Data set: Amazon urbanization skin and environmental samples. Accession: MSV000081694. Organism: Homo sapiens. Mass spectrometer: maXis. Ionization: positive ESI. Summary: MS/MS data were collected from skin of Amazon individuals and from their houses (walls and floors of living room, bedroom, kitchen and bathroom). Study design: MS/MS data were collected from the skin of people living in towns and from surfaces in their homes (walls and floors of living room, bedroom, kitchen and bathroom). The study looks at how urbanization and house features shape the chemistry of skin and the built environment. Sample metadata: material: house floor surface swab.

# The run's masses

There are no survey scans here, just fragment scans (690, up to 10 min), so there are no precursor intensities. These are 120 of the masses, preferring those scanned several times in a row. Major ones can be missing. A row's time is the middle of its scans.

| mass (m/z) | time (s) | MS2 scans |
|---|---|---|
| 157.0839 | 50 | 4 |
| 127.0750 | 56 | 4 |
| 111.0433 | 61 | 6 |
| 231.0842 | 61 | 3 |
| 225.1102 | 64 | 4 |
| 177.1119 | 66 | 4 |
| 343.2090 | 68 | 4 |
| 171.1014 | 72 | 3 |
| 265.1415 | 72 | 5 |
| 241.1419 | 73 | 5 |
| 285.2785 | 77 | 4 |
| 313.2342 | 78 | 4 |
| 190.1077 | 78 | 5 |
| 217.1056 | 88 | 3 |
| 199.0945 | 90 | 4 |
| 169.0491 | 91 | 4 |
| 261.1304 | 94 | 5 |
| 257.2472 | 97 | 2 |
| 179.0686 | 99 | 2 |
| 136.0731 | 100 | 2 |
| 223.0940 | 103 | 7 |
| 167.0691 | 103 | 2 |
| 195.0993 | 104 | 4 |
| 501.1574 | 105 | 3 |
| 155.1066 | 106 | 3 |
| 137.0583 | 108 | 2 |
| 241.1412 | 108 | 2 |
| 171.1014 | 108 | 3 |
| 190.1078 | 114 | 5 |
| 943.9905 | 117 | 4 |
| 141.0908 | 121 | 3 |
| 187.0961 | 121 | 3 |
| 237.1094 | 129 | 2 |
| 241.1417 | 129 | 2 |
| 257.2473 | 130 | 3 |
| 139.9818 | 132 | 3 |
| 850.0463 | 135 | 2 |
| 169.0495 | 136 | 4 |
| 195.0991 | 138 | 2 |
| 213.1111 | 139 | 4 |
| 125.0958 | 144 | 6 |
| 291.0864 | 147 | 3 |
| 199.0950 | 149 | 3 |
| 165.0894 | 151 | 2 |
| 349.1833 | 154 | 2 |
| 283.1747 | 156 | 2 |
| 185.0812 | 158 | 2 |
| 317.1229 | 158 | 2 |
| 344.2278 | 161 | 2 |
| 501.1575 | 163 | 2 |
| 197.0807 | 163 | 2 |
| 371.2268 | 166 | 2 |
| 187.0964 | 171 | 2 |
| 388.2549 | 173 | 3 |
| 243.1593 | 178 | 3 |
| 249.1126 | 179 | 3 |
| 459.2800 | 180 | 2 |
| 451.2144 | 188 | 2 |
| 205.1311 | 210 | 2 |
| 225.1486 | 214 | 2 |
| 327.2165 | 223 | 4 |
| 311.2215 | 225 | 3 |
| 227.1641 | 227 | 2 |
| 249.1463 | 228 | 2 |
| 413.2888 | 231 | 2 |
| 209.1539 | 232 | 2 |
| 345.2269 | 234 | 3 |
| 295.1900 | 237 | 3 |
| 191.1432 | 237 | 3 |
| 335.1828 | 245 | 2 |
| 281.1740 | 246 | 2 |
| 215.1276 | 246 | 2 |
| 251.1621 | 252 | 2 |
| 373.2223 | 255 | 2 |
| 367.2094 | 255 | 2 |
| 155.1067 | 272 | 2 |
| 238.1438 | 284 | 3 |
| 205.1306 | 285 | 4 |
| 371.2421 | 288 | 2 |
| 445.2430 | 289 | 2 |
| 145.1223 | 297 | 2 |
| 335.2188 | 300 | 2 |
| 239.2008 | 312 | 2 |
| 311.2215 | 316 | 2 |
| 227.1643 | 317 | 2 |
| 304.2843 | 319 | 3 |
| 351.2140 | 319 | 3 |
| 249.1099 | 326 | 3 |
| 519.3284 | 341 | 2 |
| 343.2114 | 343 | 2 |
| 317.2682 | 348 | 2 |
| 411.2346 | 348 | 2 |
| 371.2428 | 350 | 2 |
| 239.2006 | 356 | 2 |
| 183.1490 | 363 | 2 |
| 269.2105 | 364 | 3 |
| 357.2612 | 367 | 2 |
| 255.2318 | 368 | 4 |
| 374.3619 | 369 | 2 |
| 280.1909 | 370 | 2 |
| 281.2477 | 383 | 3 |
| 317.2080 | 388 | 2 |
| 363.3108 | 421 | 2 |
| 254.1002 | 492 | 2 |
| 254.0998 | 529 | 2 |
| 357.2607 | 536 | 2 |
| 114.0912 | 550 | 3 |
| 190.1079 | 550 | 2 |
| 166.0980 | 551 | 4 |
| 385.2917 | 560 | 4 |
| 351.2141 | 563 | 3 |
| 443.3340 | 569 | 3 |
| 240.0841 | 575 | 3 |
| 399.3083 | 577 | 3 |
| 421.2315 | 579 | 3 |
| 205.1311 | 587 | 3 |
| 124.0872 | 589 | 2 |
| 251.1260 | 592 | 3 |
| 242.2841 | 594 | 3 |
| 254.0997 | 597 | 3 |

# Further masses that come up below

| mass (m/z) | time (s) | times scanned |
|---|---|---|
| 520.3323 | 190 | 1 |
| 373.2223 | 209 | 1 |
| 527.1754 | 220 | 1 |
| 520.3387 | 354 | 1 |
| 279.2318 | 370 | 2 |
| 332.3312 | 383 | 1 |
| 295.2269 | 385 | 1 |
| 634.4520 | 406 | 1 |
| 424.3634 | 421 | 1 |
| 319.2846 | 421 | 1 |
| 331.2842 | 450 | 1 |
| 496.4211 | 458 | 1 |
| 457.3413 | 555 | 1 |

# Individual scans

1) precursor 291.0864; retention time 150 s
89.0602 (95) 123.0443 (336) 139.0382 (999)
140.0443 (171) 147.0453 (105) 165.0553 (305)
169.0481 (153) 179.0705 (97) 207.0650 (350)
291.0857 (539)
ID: C15H14O6, [M+H]+: epicatechin or an isomer (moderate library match). Oc1cc(O)c2c(c1)OC(c1ccc(O)c(O)c1)C(O)C2 Ambiguous: 3`,4,4`,5,7-Pentahydroxyflavan (Oc1cc(O)c2c(c1)OC(c1ccc(O)c(O)c1)CC2O) fits too.
Assigned peaks: 123.0443 C7H7O2+ (loss of C8H8O4); 139.0382 C7H7O3+ (loss of C8H8O3); 165.0553 C9H9O3+ (loss of C6H6O3); 179.0705 C10H11O3+ (loss of C5H4O3); 207.0650 C11H11O4+ (loss of C4H4O2); 291.0857 C15H15O6+ precursor

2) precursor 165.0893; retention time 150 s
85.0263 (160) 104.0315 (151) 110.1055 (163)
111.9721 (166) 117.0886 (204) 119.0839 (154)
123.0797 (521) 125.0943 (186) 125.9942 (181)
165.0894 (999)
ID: Tentatively gamma-Octanolactone, CCCCC1CCC(=O)O1 or a related isomer (C8H14O2, [M+Na]+).

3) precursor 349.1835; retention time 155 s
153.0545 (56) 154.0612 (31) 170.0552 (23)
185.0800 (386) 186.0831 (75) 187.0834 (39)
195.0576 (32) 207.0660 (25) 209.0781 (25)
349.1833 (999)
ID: Tentatively heptaethylene glycol, OCCOCCOCCOCCOCCOCCOCCO (C14H30O8, [M+Na]+). This ion alone may not settle the call. Confidence 0.51.
Assigned peaks: 153.0545 C8H9O3+; 185.0800 C9H13O4+; 349.1833 C14H30NaO8+ precursor

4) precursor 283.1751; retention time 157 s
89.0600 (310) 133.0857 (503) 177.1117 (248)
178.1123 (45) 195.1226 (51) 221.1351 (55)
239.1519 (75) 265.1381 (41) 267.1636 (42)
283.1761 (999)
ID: Tentatively Hexaethylene glycol, OCCOCCOCCOCCOCCOCCO (C12H26O7, [M+H]+). This scan alone may not settle the call. Confidence 0.58.
Chance of each structure for C12H26O7 [M+H]+: Hexaethylene glycol, OCCOCCOCCOCCOCCOCCO 0.58; something else 0.42
Assigned peaks: 89.0600 C4H9O2+ (loss of C8H18O5); 133.0857 C6H13O3+ (loss of C6H14O4); 177.1117 C8H17O4+ (loss of C4H10O3); 195.1226 C8H19O5+ (loss of C4H8O2); 283.1761 C12H27O7+ precursor

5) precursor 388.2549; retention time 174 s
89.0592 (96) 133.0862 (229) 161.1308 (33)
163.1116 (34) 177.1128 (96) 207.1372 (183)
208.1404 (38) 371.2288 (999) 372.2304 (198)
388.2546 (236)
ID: [M+NH4]+ of C16H34O9, probably Octaethylene glycol, OCCOCCOCCOCCOCCOCCOCCOCCO. Confidence 0.85.
Chance of each structure for C16H34O9 [M+NH4]+: Octaethylene glycol, OCCOCCOCCOCCOCCOCCOCCOCCO 0.85; something else 0.15
Assigned peaks: 89.0592 C4H9O2+ (piece *CCOCCO); 133.0862 C6H13O3+ (piece *CCOCCOCCO); 177.1128 C8H17O4+ (piece *CCOCCOCCOCCO); 207.1372 C13H19O2+; 371.2288 C16H35O9+ (loss of NH3); 388.2546 C16H38NO9+ precursor

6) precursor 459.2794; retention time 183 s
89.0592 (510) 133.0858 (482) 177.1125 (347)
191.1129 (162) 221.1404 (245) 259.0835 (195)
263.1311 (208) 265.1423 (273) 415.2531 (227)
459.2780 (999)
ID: [M+H]+ of C20H42O11, probably decaethylene glycol, OCCOCCOCCOCCOCCOCCOCCOCCOCCOCCO.

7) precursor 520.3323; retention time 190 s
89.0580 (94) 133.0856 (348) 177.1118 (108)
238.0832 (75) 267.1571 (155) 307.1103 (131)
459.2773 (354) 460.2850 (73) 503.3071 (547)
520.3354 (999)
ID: Best structure, with high confidence: undecaethylene glycol, OCCOCCOCCOCCOCCOCCOCCOCCOCCOCCOCCO (C22H46O12, [M+NH4]+). Confidence 0.98. Likely class: Organooxygen compounds.
Chance of each structure for C22H46O12 [M+NH4]+: undecaethylene glycol, OCCOCCOCCOCCOCCOCCOCCOCCOCCOCCOCCO 0.98; something else 0.02
Assigned peaks: 133.0856 C6H13O3+ (piece *CCOCCOCCO); 177.1118 C8H17O4+ (piece *CCOCCOCCOCCO); 238.0832 C12H14O5+•; 459.2773 C20H43O11+ (piece *OCCOCCOCCOCCOCCOCCOCCOCCOCCOCCO); 503.3071 C22H47O12+ (loss of NH3); 520.3354 C22H50NO12+ precursor

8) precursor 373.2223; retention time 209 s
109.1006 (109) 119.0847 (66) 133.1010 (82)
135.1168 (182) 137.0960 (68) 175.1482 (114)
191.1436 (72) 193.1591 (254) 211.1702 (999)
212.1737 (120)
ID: Tentatively CC1=C(CCC(C)OC2OC(CO)C(O)C(O)C2O)C(C)(C)CC(=O)C1 or a related isomer (C19H32O7, [M+H]+). Confidence 0.55.
Assigned peaks: 109.1006 C8H13+; 119.0847 C9H11+; 133.1010 C10H13+; 135.1168 C10H15+; 137.0960 C9H13O+; 175.1482 C13H19+ (loss of C6H14O7); 191.1436 C13H19O+ (loss of C6H14O6); 193.1591 C13H21O+ (loss of C6H12O6); 211.1702 C13H23O2+ (loss of C6H10O5)

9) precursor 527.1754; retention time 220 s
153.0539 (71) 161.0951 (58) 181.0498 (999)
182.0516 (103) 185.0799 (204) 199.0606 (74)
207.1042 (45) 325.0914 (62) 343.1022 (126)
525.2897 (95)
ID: Tentatively COc1cc(C(=O)OCC2OC(Oc3cc(OC)c(OC)c(OC)c3)C(O)C(O)C2O)cc(OC)c1O or a related isomer (C24H30O13, [M+H]+). Confidence 0.52. Likely class: Tannins.
Chance of each structure for C24H30O13 [M+H]+: COc1cc(C(=O)OCC2OC(Oc3cc(OC)c(OC)c(OC)c3)C(O)C(O)C2O)cc(OC)c1O 0.12; COc1cc(OC)c(OC2OC(COC(=O)c3cc(OC)c(O)c(OC)c3)C(O)C(O)C2O)c(OC)c1 (in silico) 0.04; something else 0.84
Assigned peaks: 153.0539 C8H9O3+; 161.0951 C11H13O+; 181.0498 C9H9O4+; 185.0799 C9H13O4+; 199.0606 C9H11O5+; 325.0914 C15H17O8+; 343.1022 C15H19O9+ (loss of C9H12O4)

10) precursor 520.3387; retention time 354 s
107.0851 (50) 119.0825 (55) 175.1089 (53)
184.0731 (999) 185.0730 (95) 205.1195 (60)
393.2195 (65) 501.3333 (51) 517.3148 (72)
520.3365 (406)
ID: A weak lead: LPC 18:2, C26H50NO7P, [M+H]+. Confidence 0.57.
Assigned peaks: 107.0851 C8H11+; 184.0731 C5H15NO4P+; 520.3365 C26H51NO7P+ precursor

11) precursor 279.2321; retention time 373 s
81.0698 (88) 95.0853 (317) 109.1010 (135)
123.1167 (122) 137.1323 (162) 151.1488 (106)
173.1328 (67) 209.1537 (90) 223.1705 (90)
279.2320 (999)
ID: Likely the lipid FA 18:3 (C18H30O2, [M+H]+). Confidence 0.79.
Assigned peaks: 81.0698 C6H9+ (loss of C12H22O2); 95.0853 C7H11+ (loss of C11H20O2); 109.1010 C8H13+ (loss of C10H18O2); 123.1167 C9H15+ (loss of C9H16O2); 137.1323 C10H17+ (loss of C8H14O2); 151.1488 C11H19+ (loss of C7H12O2); 209.1537 C13H21O2+ (loss of C5H10); 223.1705 C14H23O2+ (loss of C4H8); 279.2320 C18H31O2+ precursor

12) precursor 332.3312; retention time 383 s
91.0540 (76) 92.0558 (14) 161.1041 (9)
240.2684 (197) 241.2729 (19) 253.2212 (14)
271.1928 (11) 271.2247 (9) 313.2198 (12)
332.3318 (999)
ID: Tentatively Benzyl-dimethyl-tetradecylammonium, CCCCCCCCCCCCCC[N+](C)(C)Cc1ccccc1 or a related isomer (C23H42N, [M]+). This scan alone may not settle the call. Confidence 0.58.
Assigned peaks: 91.0540 C7H7+; 240.2684 C16H34N+ (loss of C7H8); 332.3318 C23H42N+ precursor

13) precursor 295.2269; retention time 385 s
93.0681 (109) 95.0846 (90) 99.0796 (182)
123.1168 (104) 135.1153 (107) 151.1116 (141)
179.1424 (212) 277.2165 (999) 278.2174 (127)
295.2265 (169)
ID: Level 3: C18H30O3 | [M+H]+ | FA 18:3;O or isomer.
Assigned peaks: 95.0846 C7H11+; 99.0796 C6H11O+ (loss of C12H20O2); 123.1168 C9H15+ (loss of C9H16O3); 151.1116 C10H15O+ (loss of C8H16O2); 179.1424 C12H19O+ (loss of C6H12O2); 277.2165 C18H29O2+ (loss of H2O); 295.2265 C18H31O3+ precursor

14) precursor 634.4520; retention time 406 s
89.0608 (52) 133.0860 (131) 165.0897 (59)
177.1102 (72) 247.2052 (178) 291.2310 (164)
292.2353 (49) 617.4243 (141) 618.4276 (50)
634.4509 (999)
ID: Tentatively Nonoxynol-9, CCCCCCCCCc1ccc(OCCOCCOCCOCCOCCOCCOCCOCCOCCO)cc1 (C33H60O10, [M+NH4]+). Confidence 0.51. Likely class: Phenol ethers.
Chance of each structure for C33H60O10 [M+NH4]+: Nonoxynol-9, CCCCCCCCCc1ccc(OCCOCCOCCOCCOCCOCCOCCOCCOCCO)cc1 0.51; CCC(C)CCC(CC)c1ccc(OCCOCCOCCOCCOCCOCCOCCOCCOCCO)cc1 0.07; CCC(C)CC(C)(CC)c1ccc(OCCOCCOCCOCCOCCOCCOCCOCCOCCO)cc1 0.06; CCCCCCC(C)(C)c1ccc(OCCOCCOCCOCCOCCOCCOCCOCCOCCO)cc1 0.05; something else 0.31
Assigned peaks: 89.0608 C4H9O2+; 133.0860 C6H13O3+; 247.2052 C17H27O+; 291.2310 C19H31O2+; 617.4243 C33H61O10+ (loss of NH3); 634.4509 C33H64NO10+ precursor

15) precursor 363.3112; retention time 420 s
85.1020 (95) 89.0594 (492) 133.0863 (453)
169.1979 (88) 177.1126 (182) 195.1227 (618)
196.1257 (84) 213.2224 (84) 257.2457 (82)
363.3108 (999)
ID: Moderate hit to 3,6,9,12-Tetraoxatetracosan-1-ol, CCCCCCCCCCCCOCCOCCOCCOCCO; C20H42O5 as [M+H]+. The formula is firmer than the structure. Branching and double-bond position are not determined by this spectrum.
Assigned peaks: 195.1227 C8H19O5+ (loss of C12H24); 213.2224 C14H29O+ (loss of C6H14O4); 257.2457 C16H33O2+ (loss of C4H10O3); 363.3108 C20H43O5+ precursor

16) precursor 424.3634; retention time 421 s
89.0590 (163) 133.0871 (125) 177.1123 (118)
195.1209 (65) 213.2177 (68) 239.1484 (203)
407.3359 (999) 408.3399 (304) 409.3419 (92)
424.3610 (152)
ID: [M+NH4]+ of C22H46O6; probably Laureth-5, CCCCCCCCCCCCOCCOCCOCCOCCOCCO or a near isomer. Confidence 0.83.
Assigned peaks: 239.1484 C10H23O6+ (loss of C12H27N); 407.3359 C22H47O6+ (loss of NH3); 424.3610 C22H50NO6+ precursor

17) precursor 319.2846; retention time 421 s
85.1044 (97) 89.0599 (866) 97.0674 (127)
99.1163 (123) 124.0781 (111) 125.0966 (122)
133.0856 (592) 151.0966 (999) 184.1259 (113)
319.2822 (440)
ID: Tentatively Triethylene Glycol Monododecyl Ether, CCCCCCCCCCCCOCCOCCOCCO or a related isomer (C18H38O4, [M+H]+). Confidence 0.57.
Chance of each structure for C18H38O4 [M+H]+: Triethylene Glycol Monododecyl Ether, CCCCCCCCCCCCOCCOCCOCCO 0.31; something else 0.69
Assigned peaks: 99.1163 C7H15+; 125.0966 C8H13O+; 151.0966 C6H15O4+ (loss of C12H24); 319.2822 C18H39O4+ precursor

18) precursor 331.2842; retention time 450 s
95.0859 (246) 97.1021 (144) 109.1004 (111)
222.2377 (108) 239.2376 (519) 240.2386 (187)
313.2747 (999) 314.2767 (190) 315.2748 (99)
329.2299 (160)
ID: A weak lead: MG 16:0, C19H38O4, [M+H]+. Confidence 0.64.
Assigned peaks: 95.0859 C7H11+; 97.1021 C7H13+; 109.1004 C8H13+; 239.2376 C16H31O+ (loss of C3H8O3); 313.2747 C19H37O3+ (loss of H2O)

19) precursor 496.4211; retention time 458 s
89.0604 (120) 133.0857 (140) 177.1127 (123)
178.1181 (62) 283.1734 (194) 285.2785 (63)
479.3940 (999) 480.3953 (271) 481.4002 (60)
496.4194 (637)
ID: Tentatively 3,6,9,12,15,18-Hexaoxadotriacontan-1-ol, CCCCCCCCCCCCCCOCCOCCOCCOCCOCCOCCO or a related isomer (C26H54O7, [M+NH4]+). Confidence 0.63.
Assigned peaks: 283.1734 C12H27O7+; 479.3940 C26H55O7+ (loss of NH3); 496.4194 C26H58NO7+ precursor

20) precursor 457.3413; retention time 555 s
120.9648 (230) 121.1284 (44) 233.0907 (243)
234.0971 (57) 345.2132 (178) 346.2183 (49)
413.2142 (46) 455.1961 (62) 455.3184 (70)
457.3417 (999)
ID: Tentatively Tris(2-ethylhexyl)phosphate, CCCCC(CC)COP(=O)(OCC(CC)CCCC)OCC(CC)CCCC (C24H51O4P, [M+Na]+).

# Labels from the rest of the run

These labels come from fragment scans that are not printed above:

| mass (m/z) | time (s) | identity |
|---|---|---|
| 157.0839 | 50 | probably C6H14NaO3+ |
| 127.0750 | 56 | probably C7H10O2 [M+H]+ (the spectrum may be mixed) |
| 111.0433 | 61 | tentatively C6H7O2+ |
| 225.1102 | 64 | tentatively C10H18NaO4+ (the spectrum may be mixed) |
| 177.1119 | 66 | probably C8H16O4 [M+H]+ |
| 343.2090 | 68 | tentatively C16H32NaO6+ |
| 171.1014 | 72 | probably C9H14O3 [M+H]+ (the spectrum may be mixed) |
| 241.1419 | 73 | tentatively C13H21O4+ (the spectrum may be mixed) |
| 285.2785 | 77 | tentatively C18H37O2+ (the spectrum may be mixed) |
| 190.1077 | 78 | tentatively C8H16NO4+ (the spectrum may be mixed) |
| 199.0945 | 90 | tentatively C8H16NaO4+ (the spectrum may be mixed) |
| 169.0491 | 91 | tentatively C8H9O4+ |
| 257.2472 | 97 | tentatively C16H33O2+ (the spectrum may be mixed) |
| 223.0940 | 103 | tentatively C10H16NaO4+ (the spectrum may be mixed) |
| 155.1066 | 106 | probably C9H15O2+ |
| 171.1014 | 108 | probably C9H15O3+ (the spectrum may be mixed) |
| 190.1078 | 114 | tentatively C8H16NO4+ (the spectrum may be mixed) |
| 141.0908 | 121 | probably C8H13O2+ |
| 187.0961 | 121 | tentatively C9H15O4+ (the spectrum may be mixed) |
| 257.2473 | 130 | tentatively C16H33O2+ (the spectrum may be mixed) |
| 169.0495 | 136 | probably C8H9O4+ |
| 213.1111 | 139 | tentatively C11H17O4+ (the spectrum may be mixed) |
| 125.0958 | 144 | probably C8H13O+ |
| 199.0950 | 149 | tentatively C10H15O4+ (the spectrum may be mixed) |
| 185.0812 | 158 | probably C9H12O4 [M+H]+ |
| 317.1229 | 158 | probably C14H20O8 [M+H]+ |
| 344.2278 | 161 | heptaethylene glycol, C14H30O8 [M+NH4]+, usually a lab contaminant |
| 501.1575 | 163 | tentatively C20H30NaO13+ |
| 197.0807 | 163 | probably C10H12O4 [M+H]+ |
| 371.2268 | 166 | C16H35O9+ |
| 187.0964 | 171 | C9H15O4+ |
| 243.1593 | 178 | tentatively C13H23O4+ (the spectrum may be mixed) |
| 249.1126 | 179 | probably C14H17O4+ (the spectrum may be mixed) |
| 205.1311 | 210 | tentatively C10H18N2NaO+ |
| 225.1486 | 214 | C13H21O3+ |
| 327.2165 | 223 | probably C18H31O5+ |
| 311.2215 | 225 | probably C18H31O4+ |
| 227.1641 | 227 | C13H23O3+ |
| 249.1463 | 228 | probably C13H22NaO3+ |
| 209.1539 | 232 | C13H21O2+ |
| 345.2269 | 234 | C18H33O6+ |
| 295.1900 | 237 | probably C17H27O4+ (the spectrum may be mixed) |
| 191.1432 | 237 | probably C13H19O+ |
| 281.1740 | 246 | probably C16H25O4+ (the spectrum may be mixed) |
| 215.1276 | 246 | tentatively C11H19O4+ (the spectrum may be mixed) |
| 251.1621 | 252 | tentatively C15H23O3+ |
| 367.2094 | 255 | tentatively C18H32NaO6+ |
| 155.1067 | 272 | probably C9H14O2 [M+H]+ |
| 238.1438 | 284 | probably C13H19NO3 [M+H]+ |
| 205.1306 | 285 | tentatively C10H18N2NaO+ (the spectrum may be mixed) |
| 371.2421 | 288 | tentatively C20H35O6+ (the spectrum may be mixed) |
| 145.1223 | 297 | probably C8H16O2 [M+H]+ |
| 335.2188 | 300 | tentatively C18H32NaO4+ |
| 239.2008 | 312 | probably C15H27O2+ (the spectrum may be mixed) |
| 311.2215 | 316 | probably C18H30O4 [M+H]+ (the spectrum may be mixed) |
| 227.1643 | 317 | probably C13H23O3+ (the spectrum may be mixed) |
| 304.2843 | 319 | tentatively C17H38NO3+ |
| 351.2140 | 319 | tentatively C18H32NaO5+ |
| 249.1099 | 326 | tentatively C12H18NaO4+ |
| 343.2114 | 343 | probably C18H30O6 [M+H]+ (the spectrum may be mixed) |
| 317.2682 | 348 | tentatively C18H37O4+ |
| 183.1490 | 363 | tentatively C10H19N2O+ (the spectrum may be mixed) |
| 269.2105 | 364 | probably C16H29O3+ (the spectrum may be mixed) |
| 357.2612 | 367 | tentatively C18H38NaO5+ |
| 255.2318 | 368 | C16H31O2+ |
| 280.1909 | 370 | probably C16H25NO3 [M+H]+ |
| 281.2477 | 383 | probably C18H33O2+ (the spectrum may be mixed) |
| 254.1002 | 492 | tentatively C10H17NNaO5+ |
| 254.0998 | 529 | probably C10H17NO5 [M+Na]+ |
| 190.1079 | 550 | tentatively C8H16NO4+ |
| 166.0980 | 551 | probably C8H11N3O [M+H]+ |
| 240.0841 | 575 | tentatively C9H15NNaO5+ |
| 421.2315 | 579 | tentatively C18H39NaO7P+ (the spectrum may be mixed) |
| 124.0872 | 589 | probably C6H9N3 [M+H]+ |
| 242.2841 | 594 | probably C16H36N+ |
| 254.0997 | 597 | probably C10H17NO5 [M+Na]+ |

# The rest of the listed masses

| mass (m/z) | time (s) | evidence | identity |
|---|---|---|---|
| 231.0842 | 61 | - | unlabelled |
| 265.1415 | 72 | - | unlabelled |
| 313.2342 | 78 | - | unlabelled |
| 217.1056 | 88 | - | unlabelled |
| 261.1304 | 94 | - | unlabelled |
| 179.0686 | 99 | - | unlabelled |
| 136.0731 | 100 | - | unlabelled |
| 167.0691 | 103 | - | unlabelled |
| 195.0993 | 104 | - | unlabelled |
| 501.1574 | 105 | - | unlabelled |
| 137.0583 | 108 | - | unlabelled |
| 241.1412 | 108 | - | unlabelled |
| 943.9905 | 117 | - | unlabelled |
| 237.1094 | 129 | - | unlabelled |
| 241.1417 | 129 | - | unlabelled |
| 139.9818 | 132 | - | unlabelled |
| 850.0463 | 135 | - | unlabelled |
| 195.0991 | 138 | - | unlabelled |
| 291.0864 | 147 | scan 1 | tentatively epicatechin or an isomer, C15H14O6 [M+H]+ |
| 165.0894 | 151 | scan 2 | tentatively gamma-Octanolactone or an isomer, C8H14O2 [M+Na]+ |
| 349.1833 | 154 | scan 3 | tentatively heptaethylene glycol, C14H30O8 [M+Na]+, usually a lab contaminant |
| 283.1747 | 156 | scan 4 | tentatively Hexaethylene glycol, C12H26O7 [M+H]+, usually a lab contaminant |
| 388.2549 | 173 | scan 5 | likely Octaethylene glycol, C16H34O9 [M+NH4]+, usually a lab contaminant |
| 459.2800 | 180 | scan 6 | likely decaethylene glycol, C20H42O11 [M+H]+, usually a lab contaminant |
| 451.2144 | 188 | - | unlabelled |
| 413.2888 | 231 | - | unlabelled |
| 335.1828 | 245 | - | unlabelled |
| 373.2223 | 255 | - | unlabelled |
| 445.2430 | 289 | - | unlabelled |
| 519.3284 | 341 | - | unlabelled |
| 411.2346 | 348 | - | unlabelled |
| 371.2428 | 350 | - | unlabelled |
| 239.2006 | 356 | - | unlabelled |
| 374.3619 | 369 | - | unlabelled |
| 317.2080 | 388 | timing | probably [M+Na]+ of the molecule that gives 295.2269 (tentatively FA 18:3;O or an isomer) |
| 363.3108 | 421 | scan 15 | tentatively 3,6,9,12-Tetraoxatetracosan-1-ol or an isomer, C20H42O5 [M+H]+, usually a lab contaminant |
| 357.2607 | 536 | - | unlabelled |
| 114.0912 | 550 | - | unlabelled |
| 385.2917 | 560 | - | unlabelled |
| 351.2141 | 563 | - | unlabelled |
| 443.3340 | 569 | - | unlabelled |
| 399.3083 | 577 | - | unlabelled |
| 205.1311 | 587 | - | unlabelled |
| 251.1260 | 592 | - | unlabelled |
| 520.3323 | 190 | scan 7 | undecaethylene glycol, C22H46O12 [M+NH4]+, usually a lab contaminant |
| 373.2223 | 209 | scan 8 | tentatively CC1=C(CCC(C)OC2OC(CO)C(O)C(O)C2O)C(C)(C)CC(=O)C1 or an isomer, C19H32O7 [M+H]+ |
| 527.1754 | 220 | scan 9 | tentatively COc1cc(C(=O)OCC2OC(Oc3cc(OC)c(OC)c(OC)c3)C(O)C(O)C2O)cc(OC)c1O or an isomer, C24H30O13 [M+H]+ |
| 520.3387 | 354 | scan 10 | tentatively LPC 18:2, C26H50NO7P [M+H]+ |
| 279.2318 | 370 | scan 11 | likely FA 18:3, C18H30O2 [M+H]+ |
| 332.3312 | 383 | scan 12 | tentatively Benzyl-dimethyl-tetradecylammonium or an isomer, C23H42N [M]+, usually a lab contaminant |
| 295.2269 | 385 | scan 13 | tentatively FA 18:3;O or an isomer, C18H30O3 [M+H]+ |
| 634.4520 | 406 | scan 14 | tentatively Nonoxynol-9, C33H60O10 [M+NH4]+, usually a lab contaminant |
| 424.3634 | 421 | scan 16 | likely Laureth-5 or an isomer, C22H46O6 [M+NH4]+, usually a lab contaminant |
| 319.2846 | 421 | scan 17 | tentatively Triethylene Glycol Monododecyl Ether or an isomer, C18H38O4 [M+H]+, usually a lab contaminant |
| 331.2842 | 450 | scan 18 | tentatively MG 16:0, C19H38O4 [M+H]+ |
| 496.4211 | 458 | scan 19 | tentatively 3,6,9,12,15,18-Hexaoxadotriacontan-1-ol or an isomer, C26H54O7 [M+NH4]+, usually a lab contaminant |
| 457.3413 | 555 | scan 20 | tentatively Tris(2-ethylhexyl)phosphate, C24H51O4P [M+Na]+, usually a lab contaminant |

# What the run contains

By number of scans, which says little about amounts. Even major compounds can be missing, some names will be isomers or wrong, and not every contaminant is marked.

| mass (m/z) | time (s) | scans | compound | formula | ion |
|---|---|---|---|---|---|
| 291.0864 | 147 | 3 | tentatively epicatechin or an isomer | C15H14O6 | [M+H]+ |
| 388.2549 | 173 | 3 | likely Octaethylene glycol, usually a lab contaminant | C16H34O9 | [M+NH4]+ |
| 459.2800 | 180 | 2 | likely decaethylene glycol, usually a lab contaminant | C20H42O11 | [M+H]+ |
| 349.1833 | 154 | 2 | tentatively heptaethylene glycol, usually a lab contaminant | C14H30O8 | [M+Na]+ |
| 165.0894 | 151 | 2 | tentatively gamma-Octanolactone or an isomer | C8H14O2 | [M+Na]+ |
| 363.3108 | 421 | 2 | tentatively 3,6,9,12-Tetraoxatetracosan-1-ol or an isomer, usually a lab contaminant | C20H42O5 | [M+H]+ |
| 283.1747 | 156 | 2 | tentatively Hexaethylene glycol, usually a lab contaminant | C12H26O7 | [M+H]+ |
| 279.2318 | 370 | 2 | likely FA 18:3 | C18H30O2 | [M+H]+ |
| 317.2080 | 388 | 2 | tentatively FA 18:3;O or an isomer | C18H30O3 | probably [M+Na]+ |
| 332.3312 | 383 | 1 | tentatively Benzyl-dimethyl-tetradecylammonium or an isomer, usually a lab contaminant | C23H42N | [M]+ |
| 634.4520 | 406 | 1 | tentatively Nonoxynol-9, usually a lab contaminant | C33H60O10 | [M+NH4]+ |
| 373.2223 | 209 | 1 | tentatively CC1=C(CCC(C)OC2OC(CO)C(O)C(O)C2O)C(C)(C)CC(=O)C1 or an isomer | C19H32O7 | [M+H]+ |
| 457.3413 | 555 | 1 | tentatively Tris(2-ethylhexyl)phosphate, usually a lab contaminant | C24H51O4P | [M+Na]+ |
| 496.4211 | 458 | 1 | tentatively 3,6,9,12,15,18-Hexaoxadotriacontan-1-ol or an isomer, usually a lab contaminant | C26H54O7 | [M+NH4]+ |
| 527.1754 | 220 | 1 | tentatively COc1cc(C(=O)OCC2OC(Oc3cc(OC)c(OC)c(OC)c3)C(O)C(O)C2O)cc(OC)c1O or an isomer | C24H30O13 | [M+H]+ |
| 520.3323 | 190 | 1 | undecaethylene glycol, usually a lab contaminant | C22H46O12 | [M+NH4]+ |
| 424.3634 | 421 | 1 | likely Laureth-5 or an isomer, usually a lab contaminant | C22H46O6 | [M+NH4]+ |
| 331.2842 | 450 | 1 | tentatively MG 16:0 | C19H38O4 | [M+H]+ |
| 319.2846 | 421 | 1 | tentatively Triethylene Glycol Monododecyl Ether or an isomer, usually a lab contaminant | C18H38O4 | [M+H]+ |
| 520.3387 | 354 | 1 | tentatively LPC 18:2 | C26H50NO7P | [M+H]+ |